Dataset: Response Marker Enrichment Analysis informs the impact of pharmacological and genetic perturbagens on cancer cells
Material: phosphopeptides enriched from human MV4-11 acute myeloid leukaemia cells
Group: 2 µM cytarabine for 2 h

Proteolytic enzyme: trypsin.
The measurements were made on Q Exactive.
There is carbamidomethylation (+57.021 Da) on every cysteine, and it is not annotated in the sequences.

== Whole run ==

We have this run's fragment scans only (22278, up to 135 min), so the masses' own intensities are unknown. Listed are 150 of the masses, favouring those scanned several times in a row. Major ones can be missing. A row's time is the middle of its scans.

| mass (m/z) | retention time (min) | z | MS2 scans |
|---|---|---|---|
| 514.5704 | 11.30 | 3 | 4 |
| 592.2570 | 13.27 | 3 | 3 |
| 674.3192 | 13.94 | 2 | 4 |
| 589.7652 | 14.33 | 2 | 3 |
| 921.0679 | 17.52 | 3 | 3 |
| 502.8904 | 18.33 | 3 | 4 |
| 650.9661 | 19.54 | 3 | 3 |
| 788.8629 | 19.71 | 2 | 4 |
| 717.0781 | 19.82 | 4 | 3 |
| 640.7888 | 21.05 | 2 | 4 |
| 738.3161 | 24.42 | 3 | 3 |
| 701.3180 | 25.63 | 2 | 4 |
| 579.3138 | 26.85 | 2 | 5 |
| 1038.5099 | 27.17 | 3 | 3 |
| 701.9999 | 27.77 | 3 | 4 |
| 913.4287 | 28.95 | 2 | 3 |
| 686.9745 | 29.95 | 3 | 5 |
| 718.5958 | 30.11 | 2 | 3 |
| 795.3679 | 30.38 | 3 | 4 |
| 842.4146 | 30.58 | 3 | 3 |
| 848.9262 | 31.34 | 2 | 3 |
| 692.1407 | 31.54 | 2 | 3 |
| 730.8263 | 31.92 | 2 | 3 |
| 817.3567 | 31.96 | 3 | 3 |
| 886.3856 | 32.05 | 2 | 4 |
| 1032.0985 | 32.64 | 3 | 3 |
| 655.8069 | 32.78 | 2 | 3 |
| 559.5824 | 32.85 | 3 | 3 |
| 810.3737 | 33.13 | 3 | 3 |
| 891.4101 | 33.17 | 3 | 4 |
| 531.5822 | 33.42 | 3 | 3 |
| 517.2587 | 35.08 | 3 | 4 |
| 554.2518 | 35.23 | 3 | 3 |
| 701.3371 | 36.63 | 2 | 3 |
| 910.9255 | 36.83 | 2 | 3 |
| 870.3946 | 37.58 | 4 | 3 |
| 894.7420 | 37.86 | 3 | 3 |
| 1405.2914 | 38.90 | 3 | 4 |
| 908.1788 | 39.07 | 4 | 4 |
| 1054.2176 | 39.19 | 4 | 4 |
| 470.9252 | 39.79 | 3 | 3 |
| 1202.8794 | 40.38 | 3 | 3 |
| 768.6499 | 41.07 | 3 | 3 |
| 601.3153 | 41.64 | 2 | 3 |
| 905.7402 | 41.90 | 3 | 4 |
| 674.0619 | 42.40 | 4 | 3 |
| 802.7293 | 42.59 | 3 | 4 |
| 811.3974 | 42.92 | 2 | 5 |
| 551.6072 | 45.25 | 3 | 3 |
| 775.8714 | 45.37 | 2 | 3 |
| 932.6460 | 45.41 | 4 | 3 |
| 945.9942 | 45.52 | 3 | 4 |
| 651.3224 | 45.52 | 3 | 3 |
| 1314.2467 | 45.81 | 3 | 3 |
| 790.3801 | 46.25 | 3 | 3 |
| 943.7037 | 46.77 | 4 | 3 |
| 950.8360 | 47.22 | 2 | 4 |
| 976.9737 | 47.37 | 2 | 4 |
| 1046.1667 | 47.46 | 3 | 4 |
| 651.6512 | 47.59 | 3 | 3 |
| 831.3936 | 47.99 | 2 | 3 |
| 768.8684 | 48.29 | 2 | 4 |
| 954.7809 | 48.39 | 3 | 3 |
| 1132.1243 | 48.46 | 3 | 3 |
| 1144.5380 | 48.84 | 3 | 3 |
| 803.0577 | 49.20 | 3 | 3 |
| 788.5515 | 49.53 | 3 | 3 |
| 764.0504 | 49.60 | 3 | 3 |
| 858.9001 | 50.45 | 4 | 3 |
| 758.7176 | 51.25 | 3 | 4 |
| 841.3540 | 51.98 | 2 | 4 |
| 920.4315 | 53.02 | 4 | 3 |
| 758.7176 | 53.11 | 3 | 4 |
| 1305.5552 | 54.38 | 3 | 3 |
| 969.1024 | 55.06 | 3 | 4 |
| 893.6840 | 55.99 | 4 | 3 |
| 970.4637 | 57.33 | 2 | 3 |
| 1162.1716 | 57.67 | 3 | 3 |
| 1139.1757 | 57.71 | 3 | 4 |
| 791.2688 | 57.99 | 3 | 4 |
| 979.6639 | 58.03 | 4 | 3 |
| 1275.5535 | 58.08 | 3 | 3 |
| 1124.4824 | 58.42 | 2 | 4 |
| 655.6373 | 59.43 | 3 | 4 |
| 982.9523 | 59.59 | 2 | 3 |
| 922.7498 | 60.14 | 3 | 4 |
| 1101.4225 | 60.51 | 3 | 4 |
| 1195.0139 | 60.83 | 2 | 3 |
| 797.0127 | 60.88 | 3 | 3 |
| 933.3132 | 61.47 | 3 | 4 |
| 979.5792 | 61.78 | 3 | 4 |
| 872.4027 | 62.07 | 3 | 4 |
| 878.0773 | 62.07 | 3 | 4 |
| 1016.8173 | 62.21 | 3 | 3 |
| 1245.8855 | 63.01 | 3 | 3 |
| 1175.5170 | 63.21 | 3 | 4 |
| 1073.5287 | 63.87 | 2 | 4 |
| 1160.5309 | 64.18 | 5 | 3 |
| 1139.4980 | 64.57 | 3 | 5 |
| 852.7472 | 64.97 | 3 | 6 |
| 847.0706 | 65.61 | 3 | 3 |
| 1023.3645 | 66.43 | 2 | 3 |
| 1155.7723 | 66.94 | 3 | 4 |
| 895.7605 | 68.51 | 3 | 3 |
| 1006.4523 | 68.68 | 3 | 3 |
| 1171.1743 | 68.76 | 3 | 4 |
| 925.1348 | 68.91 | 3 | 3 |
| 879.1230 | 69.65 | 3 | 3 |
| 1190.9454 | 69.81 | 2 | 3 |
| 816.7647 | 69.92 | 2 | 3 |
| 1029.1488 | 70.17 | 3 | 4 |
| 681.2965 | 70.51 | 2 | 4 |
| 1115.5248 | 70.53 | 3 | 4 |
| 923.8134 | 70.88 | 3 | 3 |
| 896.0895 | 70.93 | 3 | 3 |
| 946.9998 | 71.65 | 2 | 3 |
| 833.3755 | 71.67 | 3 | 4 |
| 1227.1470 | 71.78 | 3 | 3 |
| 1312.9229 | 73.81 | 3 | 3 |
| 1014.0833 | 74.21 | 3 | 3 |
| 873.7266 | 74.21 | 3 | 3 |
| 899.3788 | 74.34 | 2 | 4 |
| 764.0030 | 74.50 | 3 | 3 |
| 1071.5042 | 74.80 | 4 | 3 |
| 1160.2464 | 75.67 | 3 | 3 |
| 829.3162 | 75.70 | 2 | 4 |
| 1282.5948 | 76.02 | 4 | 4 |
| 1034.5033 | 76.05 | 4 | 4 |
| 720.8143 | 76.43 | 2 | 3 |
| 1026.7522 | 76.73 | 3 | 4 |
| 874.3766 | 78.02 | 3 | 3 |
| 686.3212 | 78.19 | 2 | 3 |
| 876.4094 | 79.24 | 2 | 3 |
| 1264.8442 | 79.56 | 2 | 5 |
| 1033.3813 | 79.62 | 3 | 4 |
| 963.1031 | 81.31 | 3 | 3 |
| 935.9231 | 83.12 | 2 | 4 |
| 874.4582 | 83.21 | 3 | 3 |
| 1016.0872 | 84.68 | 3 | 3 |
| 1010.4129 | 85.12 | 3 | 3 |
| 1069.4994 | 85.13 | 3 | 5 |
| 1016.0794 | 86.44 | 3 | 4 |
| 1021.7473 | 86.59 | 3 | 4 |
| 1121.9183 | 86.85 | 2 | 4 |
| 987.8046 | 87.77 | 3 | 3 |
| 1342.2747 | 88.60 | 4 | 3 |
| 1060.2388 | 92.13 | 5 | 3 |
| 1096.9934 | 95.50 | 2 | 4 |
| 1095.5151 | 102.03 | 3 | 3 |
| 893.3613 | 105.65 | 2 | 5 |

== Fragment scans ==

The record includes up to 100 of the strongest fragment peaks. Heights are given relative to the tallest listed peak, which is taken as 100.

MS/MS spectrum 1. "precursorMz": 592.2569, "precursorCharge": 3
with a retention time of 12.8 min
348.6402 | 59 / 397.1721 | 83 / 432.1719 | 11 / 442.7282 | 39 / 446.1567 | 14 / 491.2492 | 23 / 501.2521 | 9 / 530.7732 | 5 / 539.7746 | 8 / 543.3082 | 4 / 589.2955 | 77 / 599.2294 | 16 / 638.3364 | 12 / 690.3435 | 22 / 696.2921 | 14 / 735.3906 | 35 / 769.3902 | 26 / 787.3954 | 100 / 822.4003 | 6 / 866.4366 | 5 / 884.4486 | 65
Peak identities:
  787.40 y7
  397.17 b7-98^2
  589.30 y5
  884.45 y8
  442.73 y8^2
  769.39 y7-18
  491.25 y9^2
  690.34 y6
  599.23 b5-98
  696.29 b6-98
  866.44 y8-18
  530.77 y10-18^2
Best candidate: KHS[+79.9663]PS[+79.9663]PPPPTPTESR
Confidence in the match: 0.90
Protein: SWI/SNF complex subunit SMARCC1 (SMARCC1, Q92922)

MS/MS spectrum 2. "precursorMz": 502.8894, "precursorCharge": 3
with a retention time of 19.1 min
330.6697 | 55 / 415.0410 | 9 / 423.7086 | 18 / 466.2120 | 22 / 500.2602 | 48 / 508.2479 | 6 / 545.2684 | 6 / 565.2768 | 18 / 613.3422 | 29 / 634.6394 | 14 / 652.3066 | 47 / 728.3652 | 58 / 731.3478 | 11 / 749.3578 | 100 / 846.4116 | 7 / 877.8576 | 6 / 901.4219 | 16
Peak identities:
  749.36 y7
  330.67 b6-98^2
  652.31 y6
  565.28 y5
  423.71 y8^2
  731.35 y7-18
  846.41 y8
  508.25 y4
Best candidate: HKMS[+79.9663]PPPSGFGER
Confidence in the match: 0.90
Protein: Isoform 2 of Ribonucleoprotein PTB-binding 1 (RAVER1, Q8IY67-2)

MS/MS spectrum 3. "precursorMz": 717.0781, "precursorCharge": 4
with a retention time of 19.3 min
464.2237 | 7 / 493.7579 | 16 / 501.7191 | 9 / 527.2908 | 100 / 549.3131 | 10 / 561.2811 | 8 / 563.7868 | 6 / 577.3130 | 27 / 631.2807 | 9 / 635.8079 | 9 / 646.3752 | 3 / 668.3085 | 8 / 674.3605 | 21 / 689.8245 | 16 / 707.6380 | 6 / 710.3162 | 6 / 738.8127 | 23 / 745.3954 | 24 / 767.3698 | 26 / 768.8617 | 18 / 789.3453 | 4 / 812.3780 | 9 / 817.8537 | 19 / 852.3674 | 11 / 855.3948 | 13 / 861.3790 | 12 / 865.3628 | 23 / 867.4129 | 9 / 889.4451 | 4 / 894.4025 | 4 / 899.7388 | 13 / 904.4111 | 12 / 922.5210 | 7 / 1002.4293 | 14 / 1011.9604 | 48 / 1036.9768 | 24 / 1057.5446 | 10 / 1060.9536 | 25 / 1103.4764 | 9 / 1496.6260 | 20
Peak identities:
  527.29 y5
  1011.96 y24-98^2
  577.31 internal PQTHL
  767.37 b17^2
  1060.95 y24^2
  745.40 b7
  738.81 y16^2
  865.36 y9
  674.36 internal PPQTHL
  817.85 y18^2
  768.86 y18-98^2
  493.76 b10^2
  689.82 y16-98^2
  1002.43 y10
  899.74 y29^3
  861.38 y19^2
  852.37 y19-18^2
  1057.54 b11
  1103.48 y11
  635.81 b14-18^2
  812.38 y19-98^2
  501.72 y10^2
  631.28 y13^2
  561.28 internal PPQTH
  464.22 internal PQTH
  710.32 y15^2
  707.64 y24^3
  563.79 b12-18^2
  789.35 y17^2
Best candidate: APPQTHLPSGASSGTGSASATHGGGS[+79.9663]PPGTR
Confidence in the match: 0.99
Protein: Large proline-rich protein BAG6 (BAG6, P46379)

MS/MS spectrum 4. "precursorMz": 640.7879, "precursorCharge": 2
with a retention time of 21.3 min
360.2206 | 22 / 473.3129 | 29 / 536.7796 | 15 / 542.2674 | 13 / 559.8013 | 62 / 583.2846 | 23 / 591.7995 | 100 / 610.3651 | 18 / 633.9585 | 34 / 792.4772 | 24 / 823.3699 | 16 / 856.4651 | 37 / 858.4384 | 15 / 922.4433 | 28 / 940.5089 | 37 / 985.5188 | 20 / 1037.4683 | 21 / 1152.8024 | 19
Peak identities:
  591.80 parent-98^2
  856.47 y7
  473.31 y4
  922.44 b8-98
  360.22 y3
  985.52 y8
  610.37 y5
  823.37 b7-98
Best candidate: S[+79.9663]QEM[+15.9949]VHLVNK
Confidence in the match: 0.99
Protein: CD44 antigen (CD44, P16070)

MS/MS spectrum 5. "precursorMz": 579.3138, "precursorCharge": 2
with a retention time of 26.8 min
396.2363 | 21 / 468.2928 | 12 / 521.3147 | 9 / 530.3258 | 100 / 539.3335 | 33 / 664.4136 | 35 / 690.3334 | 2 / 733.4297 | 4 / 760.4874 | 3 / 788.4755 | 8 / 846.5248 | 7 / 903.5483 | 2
Peak identities:
  530.33 parent-98^2
  664.41 y6
  396.24 b4-98
  468.29 y4
  788.48 b8-98
  846.52 y8-98
  733.43 y7-98
  690.33 b6
Best candidate: GRLS[+79.9663]PVPVPR
Confidence in the match: 0.99
Protein: RNA-binding protein Raly (RALY, Q9UKM9)

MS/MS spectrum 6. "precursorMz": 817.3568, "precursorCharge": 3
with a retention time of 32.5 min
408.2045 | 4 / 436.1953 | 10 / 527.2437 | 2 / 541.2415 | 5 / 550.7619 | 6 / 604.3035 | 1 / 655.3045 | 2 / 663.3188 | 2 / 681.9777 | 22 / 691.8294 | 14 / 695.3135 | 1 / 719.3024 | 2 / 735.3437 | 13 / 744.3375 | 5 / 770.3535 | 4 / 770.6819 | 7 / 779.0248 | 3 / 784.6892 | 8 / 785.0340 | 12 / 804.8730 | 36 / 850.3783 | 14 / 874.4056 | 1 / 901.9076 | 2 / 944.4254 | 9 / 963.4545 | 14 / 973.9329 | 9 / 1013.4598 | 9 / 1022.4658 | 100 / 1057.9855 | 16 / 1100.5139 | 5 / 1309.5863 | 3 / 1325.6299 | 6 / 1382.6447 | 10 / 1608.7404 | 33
Peak identities:
  1022.47 y20^2
  804.87 y15^2
  1608.74 y15
  1057.99 y21^2
  963.45 y8
  850.38 y7
  691.83 y13^2
  735.34 y6
  1382.64 y13
  436.20 internal PGSGH
  973.93 y19^2
  1013.46 y20-18^2
  784.69 parent-98^3
  550.76 y9^2
  1325.63 y12
  1100.51 y9
  744.34 b9-98
  663.32 y12^2
  901.91 y17^2
  695.31 b16-98^2
  604.30 y5
Best candidate: AS[+79.9663]PAPGSGHPEGPGAHLDMNSLDR
Confidence in the match: 0.99
Protein: Mitochondrial import receptor subunit TOM70 (TOMM70, O94826)

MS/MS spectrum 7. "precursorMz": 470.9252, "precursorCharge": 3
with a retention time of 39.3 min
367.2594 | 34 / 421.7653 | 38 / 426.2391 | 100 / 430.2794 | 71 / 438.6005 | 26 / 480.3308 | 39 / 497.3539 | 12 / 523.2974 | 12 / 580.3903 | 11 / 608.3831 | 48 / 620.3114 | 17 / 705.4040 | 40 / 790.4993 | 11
Peak identities:
  426.24 y4
  608.38 b5
  705.40 y7-98
  480.33 b4
  523.30 y5
  580.39 a5
  790.50 b7-98
Best candidate: RPILQLS[+79.9663]PPGPR
Confidence in the match: 0.90
Protein: Formin-binding protein 4 (FNBP4, Q8N3X1)

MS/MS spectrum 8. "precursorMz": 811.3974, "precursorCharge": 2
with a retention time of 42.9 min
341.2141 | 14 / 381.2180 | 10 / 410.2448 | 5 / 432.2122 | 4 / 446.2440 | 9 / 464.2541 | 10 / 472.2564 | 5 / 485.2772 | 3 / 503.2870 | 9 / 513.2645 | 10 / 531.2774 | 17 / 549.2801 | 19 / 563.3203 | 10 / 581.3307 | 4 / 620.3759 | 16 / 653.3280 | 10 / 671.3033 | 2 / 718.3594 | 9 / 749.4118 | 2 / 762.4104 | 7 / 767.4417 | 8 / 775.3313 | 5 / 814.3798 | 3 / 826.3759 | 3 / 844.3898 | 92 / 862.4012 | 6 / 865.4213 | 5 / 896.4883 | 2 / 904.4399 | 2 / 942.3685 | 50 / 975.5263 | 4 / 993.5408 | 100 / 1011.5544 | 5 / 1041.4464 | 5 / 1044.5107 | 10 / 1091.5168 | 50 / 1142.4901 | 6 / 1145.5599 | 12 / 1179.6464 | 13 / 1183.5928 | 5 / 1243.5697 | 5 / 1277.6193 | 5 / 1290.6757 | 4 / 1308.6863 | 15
Peak identities:
  993.54 y9-98
  1091.52 y9
  549.28 b10-17^2
  531.28 b5
  620.38 y6-98
  1308.69 y12-98
  1179.65 y11-98
  513.26 b5-18
  718.36 y6
  767.44 y7-98
  762.41 parent-98^2
  1183.59 b11-98
  865.42 y7
  1277.62 y11
  432.21 b4
  904.44 b8
  896.49 y8-98
Best candidate: SKESVPEFPLS[+79.9663]PPK
Confidence in the match: 0.99
Protein: Stathmin (STMN1, P16949)

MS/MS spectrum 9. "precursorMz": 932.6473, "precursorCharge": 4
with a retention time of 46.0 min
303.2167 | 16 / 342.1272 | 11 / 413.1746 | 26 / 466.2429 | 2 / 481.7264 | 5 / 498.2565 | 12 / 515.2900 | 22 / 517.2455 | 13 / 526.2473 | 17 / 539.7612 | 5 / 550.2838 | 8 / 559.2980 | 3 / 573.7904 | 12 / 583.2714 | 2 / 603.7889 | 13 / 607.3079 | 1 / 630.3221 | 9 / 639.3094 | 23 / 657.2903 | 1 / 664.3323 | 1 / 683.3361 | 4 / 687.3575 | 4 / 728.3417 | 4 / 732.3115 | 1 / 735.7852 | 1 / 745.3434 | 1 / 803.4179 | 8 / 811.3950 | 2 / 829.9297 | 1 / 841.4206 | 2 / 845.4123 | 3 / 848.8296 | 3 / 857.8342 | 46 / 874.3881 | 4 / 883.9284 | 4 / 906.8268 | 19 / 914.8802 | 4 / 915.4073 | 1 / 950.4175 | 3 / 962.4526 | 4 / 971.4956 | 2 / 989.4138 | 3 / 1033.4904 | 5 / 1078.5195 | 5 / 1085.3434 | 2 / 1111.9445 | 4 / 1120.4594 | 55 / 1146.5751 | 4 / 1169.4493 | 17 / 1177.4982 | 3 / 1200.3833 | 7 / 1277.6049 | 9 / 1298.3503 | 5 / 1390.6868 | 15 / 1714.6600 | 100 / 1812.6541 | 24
Peak identities:
  1714.66 y15-98
  1120.46 y20-98^2
  857.83 y15-98^2
  1812.65 y15
  639.31 b12^2
  515.29 y4
  906.83 y15^2
  1169.45 y20^2
  526.25 internal PEDAI
  303.22 y2
  1390.69 b13
  603.79 b11^2
  342.13 internal PED
  1277.60 b12
  630.32 y5
  550.28 b5
  803.42 b8
  1078.52 b10
  539.76 b10^2
  874.39 y7
  559.30 internal PHAPGV
  989.41 y8
  466.24 b9^2
  745.34 y6
Best candidate: MLPHAPGVQM[+15.9949]QAIPEDAIPEES[+79.9663]GDEDEDDPDKR
Confidence in the match: 0.90
Protein: Histone deacetylase 1 (HDAC1, Q13547)

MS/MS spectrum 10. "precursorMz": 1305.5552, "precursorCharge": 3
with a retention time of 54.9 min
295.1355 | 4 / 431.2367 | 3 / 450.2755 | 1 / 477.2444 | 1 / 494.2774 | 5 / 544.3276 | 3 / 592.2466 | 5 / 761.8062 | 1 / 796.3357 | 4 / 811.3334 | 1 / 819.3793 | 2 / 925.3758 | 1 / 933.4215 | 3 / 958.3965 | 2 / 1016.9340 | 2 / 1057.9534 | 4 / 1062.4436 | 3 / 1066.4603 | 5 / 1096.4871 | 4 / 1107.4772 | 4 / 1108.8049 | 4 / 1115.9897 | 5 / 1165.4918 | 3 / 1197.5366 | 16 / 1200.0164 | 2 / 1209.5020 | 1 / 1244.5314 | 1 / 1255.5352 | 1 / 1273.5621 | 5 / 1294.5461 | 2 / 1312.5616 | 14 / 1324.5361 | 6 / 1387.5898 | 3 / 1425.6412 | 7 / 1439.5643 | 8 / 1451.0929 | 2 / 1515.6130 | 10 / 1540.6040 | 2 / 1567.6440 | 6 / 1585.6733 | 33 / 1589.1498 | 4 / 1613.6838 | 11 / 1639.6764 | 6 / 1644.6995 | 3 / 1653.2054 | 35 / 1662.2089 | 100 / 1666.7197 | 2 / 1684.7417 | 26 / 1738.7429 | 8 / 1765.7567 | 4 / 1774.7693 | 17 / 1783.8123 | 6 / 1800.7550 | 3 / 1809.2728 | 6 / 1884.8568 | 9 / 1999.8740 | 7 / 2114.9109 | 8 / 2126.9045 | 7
Peak identities:
  1662.21 y27^2
  1653.21 y27-18^2
  1585.67 y12
  1684.74 y13
  1774.77 y29^2
  1197.54 y9
  1312.56 y10
  1613.68 y26^2
  1515.61 y24^2
  1884.86 y15
  2114.91 y17
  1425.64 y11
  1999.87 y16
  1783.81 y14
  1567.64 y12-18
  1809.27 y30-98^2
  592.25 b5
  494.28 b5-98
  1057.95 y17^2
  1765.76 y29-18^2
  1096.49 y8
  544.33 y4
  933.42 y7
  431.24 y3
  1165.49 b20^2
  1800.76 b15
  1387.59 b12
  819.38 y6
  1666.72 y13-18
  1451.09 y23^2
  958.40 b16^2
  1200.02 y19^2
  1294.55 y10-18
  1255.54 b11-17
Best candidate: AKS[+79.9663]PQPPVEEEDEHFDDTVVCLDTYNCDLHFK
Confidence in the match: 0.99
Protein: Heterogeneous nuclear ribonucleoprotein U (HNRNPU, Q00839)

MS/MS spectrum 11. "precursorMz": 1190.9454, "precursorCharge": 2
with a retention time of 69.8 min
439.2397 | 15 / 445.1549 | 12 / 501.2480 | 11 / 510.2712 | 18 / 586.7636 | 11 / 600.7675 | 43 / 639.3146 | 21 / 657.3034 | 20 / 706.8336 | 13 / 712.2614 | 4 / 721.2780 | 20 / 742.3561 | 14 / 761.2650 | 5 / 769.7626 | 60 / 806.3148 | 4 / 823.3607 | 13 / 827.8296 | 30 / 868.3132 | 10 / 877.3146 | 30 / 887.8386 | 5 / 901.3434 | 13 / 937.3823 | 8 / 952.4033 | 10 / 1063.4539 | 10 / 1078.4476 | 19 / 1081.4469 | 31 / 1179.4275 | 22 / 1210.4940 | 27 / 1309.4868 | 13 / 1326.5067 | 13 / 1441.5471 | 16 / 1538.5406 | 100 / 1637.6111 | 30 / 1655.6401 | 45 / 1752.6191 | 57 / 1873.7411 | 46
Peak identities:
  1538.54 b12
  769.76 b12^2
  1752.62 b14
  1081.45 b9-98
  827.83 b14-98^2
  1637.61 b13
  1210.49 b10-98
  1179.43 b9
  639.31 b5
  510.27 b4
  439.24 b3
  823.36 b7-98
  901.34 b15-98^2
  445.15 internal DDVD
  952.40 b8-98
  868.31 b14-17^2
  761.27 b12-17^2
  712.26 b11^2
  806.31 b6
Best candidate: KYFAES[+79.9663]DEEEDDVDFAMFN
Confidence in the match: 0.99
Protein: DNA topoisomerase 2-beta (TOP2B, Q02880)

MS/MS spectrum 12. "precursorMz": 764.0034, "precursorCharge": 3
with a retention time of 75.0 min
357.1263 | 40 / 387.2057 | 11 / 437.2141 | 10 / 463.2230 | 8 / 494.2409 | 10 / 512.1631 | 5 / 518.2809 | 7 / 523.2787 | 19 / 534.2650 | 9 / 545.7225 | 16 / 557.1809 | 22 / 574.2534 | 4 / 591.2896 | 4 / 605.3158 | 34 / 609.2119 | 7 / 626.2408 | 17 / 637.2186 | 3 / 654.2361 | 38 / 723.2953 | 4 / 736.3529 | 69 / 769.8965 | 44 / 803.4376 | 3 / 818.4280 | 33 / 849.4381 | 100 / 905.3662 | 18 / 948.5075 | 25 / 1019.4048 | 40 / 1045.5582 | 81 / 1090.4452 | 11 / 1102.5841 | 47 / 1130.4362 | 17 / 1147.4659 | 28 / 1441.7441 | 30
Peak identities:
  849.44 y7
  1045.56 y9
  736.35 y6
  1102.58 y10
  769.90 y15^2
  357.13 b3
  1019.40 b10-98
  654.24 b6-98
  605.32 y5
  818.43 y16^2
  1441.74 y14
  1147.47 b12-98
  948.51 y8
  557.18 b5-98
  523.28 y9^2
  905.37 b9-98
  1090.45 b11-98
  437.21 internal PPGNA
  534.27 internal PPPGNA
  518.28 y4
Best candidate: [-17.0265]-QMNMS[+79.9663]PPPGNAGPVIMSIEEK
Confidence in the match: 0.99
Protein: Polyadenylate-binding protein 2 (PABPN1, Q86U42) (or a close relative)

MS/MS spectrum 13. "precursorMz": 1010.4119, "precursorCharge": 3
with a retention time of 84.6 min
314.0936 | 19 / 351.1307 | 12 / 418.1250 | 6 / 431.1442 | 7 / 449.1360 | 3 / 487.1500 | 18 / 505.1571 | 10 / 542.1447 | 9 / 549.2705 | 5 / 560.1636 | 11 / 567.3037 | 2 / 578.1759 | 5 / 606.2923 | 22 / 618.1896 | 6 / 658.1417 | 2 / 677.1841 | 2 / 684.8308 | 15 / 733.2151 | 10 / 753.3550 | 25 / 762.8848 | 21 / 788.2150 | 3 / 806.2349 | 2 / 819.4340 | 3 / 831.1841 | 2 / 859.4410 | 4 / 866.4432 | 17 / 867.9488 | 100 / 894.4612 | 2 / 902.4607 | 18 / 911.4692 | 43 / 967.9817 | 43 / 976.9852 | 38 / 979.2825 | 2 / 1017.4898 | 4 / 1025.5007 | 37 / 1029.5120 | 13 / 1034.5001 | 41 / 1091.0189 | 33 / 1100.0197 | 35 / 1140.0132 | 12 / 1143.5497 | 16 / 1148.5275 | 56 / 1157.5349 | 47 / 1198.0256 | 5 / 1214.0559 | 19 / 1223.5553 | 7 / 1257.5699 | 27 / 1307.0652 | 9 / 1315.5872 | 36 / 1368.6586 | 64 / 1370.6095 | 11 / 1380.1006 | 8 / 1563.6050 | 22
Peak identities:
  867.95 y14^2
  1368.66 y11
  1148.53 y19-18^2
  1157.53 y19^2
  967.98 y16-18^2
  911.47 y15^2
  1034.50 y17^2
  976.99 y16^2
  1025.50 y17-18^2
  1100.02 y18^2
  1091.02 y18-18^2
  1257.57 y21-98^2
  753.36 y6
  606.29 y5
  1563.61 b13-98
  762.88 y12^2
  1214.06 y20-18^2
  487.15 b4-98
  902.46 y15-18^2
  866.44 y7
  1143.55 y9
  684.83 y11^2
  1029.51 y8
  733.22 b6-98
  418.13 b3
  618.19 b5-98
  549.27 y4
  859.44 y14-17^2
  819.43 y13^2
  979.28 b8-98
  831.18 b6
Best candidate: [+42.0106]-MEDS[+79.9663]MDMDMSPLRPQNYLFGCELK
Confidence in the match: 0.50
Also possible: [+42.0106]-MEDSMDMDMS[+79.9663]PLRPQNYLFGCELK 0.45
Positional isomers that this scan does not fully resolve.
Protein: Nucleophosmin (NPM1, P06748)

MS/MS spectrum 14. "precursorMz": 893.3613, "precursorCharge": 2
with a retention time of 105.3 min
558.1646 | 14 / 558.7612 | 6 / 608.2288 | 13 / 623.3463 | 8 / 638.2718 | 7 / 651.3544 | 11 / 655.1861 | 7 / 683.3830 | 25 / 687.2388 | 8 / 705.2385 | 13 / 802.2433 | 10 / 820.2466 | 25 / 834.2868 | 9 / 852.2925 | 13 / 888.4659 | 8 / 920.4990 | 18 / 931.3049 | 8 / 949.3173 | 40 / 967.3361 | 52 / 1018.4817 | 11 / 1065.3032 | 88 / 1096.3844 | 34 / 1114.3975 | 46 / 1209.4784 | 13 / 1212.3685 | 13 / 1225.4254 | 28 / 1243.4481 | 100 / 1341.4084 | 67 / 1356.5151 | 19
Peak identities:
  1243.45 b10-98
  1065.30 b8
  1341.41 b10
  967.34 b8-98
  1114.40 b9-98
  1356.52 b11-98
  1212.37 b9
  852.29 b7-98
  608.23 b5-98
Best candidate: FFDS[+79.9663]EDEDFEILSL
Confidence in the match: 0.90
Protein: Cysteine protease ATG4B (ATG4B, Q9Y4P1)

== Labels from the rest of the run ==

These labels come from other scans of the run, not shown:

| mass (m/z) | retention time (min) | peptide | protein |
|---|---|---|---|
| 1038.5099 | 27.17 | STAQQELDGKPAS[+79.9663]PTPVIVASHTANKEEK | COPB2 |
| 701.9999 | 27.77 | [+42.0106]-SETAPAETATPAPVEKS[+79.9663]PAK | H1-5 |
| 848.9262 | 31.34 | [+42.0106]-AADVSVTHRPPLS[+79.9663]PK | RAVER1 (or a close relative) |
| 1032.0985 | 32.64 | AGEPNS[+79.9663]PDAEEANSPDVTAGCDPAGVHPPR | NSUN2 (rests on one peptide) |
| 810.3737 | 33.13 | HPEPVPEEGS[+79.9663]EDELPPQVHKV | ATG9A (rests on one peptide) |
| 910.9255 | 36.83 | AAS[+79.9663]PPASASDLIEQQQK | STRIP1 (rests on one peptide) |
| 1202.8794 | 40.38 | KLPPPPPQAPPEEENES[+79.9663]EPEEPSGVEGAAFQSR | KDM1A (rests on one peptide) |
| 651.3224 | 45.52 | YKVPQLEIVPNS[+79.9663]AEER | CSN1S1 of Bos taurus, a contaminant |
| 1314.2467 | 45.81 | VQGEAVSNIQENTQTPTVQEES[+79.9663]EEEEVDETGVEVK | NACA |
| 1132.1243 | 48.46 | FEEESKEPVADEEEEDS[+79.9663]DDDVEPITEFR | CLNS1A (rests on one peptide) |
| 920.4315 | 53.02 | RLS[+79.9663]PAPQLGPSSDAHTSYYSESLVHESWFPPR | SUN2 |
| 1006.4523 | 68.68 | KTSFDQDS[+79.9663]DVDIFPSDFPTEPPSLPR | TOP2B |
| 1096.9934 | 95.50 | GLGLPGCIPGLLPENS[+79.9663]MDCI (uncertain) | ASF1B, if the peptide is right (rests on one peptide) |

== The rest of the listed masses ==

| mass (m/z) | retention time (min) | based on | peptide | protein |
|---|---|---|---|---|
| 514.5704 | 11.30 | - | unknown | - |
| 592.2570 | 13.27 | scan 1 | KHS[+79.9663]PS[+79.9663]PPPPTPTESR | SMARCC1 |
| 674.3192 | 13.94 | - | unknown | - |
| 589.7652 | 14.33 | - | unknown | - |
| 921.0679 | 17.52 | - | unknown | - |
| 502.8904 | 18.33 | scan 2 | HKMS[+79.9663]PPPSGFGER | RAVER1 |
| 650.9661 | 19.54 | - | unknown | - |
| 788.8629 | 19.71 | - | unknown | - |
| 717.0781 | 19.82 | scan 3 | APPQTHLPSGASSGTGSASATHGGGS[+79.9663]PPGTR | BAG6 |
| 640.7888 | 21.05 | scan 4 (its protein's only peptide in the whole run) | S[+79.9663]QEM[+15.9949]VHLVNK | CD44 (rests on one peptide) |
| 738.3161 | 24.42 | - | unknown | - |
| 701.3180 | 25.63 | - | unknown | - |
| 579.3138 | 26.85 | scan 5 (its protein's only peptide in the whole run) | GRLS[+79.9663]PVPVPR | RALY (rests on one peptide) |
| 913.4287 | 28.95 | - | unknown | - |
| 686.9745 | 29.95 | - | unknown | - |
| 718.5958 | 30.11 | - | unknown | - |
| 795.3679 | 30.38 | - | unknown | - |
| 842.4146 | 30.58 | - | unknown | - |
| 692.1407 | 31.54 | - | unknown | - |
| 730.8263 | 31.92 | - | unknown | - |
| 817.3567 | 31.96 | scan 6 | AS[+79.9663]PAPGSGHPEGPGAHLDMNSLDR | TOMM70 |
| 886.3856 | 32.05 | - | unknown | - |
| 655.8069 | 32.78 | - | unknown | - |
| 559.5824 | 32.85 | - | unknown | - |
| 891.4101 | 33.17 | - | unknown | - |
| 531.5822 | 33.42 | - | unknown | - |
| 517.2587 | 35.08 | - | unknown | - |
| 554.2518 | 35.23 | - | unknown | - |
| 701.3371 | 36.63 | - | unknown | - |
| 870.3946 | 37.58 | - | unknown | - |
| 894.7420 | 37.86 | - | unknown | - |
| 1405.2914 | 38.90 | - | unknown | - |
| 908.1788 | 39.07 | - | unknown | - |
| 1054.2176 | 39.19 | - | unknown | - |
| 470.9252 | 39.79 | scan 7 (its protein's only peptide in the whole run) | RPILQLS[+79.9663]PPGPR | FNBP4 (rests on one peptide) |
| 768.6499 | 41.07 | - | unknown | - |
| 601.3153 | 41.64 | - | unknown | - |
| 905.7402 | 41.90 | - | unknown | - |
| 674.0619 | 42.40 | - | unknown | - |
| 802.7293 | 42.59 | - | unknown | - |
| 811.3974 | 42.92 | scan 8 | SKESVPEFPLS[+79.9663]PPK | STMN1 |
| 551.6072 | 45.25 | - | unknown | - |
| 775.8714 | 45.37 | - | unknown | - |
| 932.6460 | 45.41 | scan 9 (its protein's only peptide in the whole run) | MLPHAPGVQM[+15.9949]QAIPEDAIPEES[+79.9663]GDEDEDDPDKR | HDAC1 (rests on one peptide) |
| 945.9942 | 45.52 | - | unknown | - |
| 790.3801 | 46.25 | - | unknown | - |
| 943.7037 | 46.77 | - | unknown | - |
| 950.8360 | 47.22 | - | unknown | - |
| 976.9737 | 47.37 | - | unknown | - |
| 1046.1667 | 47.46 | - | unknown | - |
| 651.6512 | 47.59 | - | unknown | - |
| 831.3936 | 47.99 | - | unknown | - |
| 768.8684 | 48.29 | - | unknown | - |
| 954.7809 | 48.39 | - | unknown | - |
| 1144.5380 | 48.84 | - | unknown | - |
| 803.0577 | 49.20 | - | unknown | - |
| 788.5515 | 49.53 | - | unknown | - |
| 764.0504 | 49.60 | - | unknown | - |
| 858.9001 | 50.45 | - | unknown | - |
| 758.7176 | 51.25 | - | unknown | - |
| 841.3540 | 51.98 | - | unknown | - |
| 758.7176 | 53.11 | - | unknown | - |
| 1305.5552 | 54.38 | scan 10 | AKS[+79.9663]PQPPVEEEDEHFDDTVVCLDTYNCDLHFK | HNRNPU |
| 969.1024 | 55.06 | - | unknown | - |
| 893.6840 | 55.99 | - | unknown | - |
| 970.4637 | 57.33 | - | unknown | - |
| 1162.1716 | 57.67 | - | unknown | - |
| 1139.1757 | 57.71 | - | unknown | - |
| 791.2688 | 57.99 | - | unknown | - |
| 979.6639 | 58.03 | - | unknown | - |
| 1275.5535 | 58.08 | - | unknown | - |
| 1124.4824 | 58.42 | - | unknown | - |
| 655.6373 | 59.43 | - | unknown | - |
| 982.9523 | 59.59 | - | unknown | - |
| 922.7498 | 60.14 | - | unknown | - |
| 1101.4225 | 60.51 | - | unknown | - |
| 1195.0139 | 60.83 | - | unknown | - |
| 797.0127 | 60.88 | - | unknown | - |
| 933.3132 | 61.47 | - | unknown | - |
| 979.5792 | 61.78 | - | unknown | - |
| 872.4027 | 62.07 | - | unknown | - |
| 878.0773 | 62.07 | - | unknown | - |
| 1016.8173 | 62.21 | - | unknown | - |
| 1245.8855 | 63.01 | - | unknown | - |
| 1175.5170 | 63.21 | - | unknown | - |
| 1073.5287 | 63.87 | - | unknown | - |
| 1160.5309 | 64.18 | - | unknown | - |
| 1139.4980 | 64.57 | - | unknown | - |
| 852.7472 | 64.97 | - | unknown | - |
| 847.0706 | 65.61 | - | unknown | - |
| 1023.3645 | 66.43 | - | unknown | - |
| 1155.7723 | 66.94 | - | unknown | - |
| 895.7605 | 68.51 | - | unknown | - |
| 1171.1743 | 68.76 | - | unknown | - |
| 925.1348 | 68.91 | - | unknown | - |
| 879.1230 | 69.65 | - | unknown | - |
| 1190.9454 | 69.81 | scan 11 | KYFAES[+79.9663]DEEEDDVDFAMFN | TOP2B |
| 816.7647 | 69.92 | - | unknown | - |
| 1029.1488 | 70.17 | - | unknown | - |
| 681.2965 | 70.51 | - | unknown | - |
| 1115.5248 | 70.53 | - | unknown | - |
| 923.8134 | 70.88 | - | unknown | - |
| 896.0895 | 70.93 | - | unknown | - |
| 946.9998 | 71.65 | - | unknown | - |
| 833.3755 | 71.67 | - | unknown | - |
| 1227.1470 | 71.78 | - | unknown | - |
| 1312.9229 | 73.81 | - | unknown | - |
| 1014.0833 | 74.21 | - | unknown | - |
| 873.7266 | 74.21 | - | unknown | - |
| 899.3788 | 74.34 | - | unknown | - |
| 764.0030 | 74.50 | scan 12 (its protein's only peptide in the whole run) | [-17.0265]-QMNMS[+79.9663]PPPGNAGPVIMSIEEK | PABPN1 (or a close relative) (rests on one peptide) |
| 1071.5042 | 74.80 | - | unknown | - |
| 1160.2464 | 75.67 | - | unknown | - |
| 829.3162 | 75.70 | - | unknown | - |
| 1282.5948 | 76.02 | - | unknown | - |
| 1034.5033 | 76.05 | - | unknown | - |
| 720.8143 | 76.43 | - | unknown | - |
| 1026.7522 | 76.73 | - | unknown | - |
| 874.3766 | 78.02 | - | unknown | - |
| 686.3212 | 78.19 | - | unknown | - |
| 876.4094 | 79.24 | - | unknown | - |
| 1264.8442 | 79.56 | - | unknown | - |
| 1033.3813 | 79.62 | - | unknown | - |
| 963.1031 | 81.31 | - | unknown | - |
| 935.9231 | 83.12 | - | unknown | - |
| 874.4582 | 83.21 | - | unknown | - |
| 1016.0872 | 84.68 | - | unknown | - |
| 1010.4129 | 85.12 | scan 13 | [+42.0106]-MEDS[+79.9663]MDMDMSPLRPQNYLFGCELK (site uncertain) | NPM1 |
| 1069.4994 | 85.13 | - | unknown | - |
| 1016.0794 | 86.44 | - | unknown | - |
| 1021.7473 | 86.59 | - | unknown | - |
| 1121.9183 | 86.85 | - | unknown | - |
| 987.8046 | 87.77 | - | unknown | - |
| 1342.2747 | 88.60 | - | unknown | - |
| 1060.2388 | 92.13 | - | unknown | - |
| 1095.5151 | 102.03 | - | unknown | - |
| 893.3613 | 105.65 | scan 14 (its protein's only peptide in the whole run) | FFDS[+79.9663]EDEDFEILSL | ATG4B (rests on one peptide) |

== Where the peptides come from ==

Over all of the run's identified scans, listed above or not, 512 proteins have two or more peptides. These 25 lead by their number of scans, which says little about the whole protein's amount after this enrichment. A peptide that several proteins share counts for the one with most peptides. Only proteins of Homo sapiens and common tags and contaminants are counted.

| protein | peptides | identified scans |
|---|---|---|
| Nucleophosmin (NPM1, P06748) | 16 | 112 |
| Serine/arginine repetitive matrix protein 2 (SRRM2, Q9UQ35) | 37 | 101 |
| Eukaryotic translation initiation factor 4E-binding protein 1 (EIF4EBP1, Q13541) | 6 | 60 |
| Transcription intermediary factor 1-beta (TRIM28, Q13263) | 11 | 51 |
| Prostaglandin E synthase 3 (PTGES3, Q15185) | 5 | 42 |
| Lymphocyte-specific protein 1 (LSP1, P33241) | 4 | 42 |
| Heat shock cognate 71 kDa protein (HSPA8, P11142) | 6 | 35 |
| Heterogeneous nuclear ribonucleoprotein U (HNRNPU, Q00839) | 8 | 31 |
| Bcl-2-associated transcription factor 1 (BCLAF1, Q9NYF8) | 12 | 30 |
| Protein LSM14 homolog A (LSM14A, Q8ND56) | 7 | 29 |
| Serine/arginine repetitive matrix protein 1 (SRRM1, Q8IYB3) | 8 | 26 |
| Rho GTPase-activating protein 45 (ARHGAP45, Q92619) | 8 | 26 |
| Stathmin (STMN1, P16949) | 4 | 26 |
| Protein scribble homolog (SCRIB, Q14160) | 10 | 25 |
| CapZ-interacting protein (RCSD1, Q6JBY9) | 8 | 24 |
| La-related protein 1 (LARP1, Q6PKG0) | 10 | 23 |
| Poly(rC)-binding protein 1 (PCBP1, Q15365) | 4 | 22 |
| Eukaryotic translation initiation factor 2 subunit 2 (EIF2S2, P20042) | 4 | 21 |
| Retinoblastoma-associated protein (RB1, P06400) | 7 | 19 |
| Rho guanine nucleotide exchange factor 2 (ARHGEF2, Q92974) | 4 | 19 |
| Chromosome alignment-maintaining phosphoprotein 1 (CHAMP1, Q96JM3) | 9 | 18 |
| Interferon regulatory factor 2-binding protein 2 (IRF2BP2, Q7Z5L9) | 6 | 18 |
| DNA topoisomerase 2-beta (TOP2B, Q02880) | 6 | 18 |
| Deoxynucleoside triphosphate triphosphohydrolase SAMHD1 (SAMHD1, Q9Y3Z3) | 5 | 18 |
| Bridging integrator 2 (BIN2, Q9UBW5) | 9 | 17 |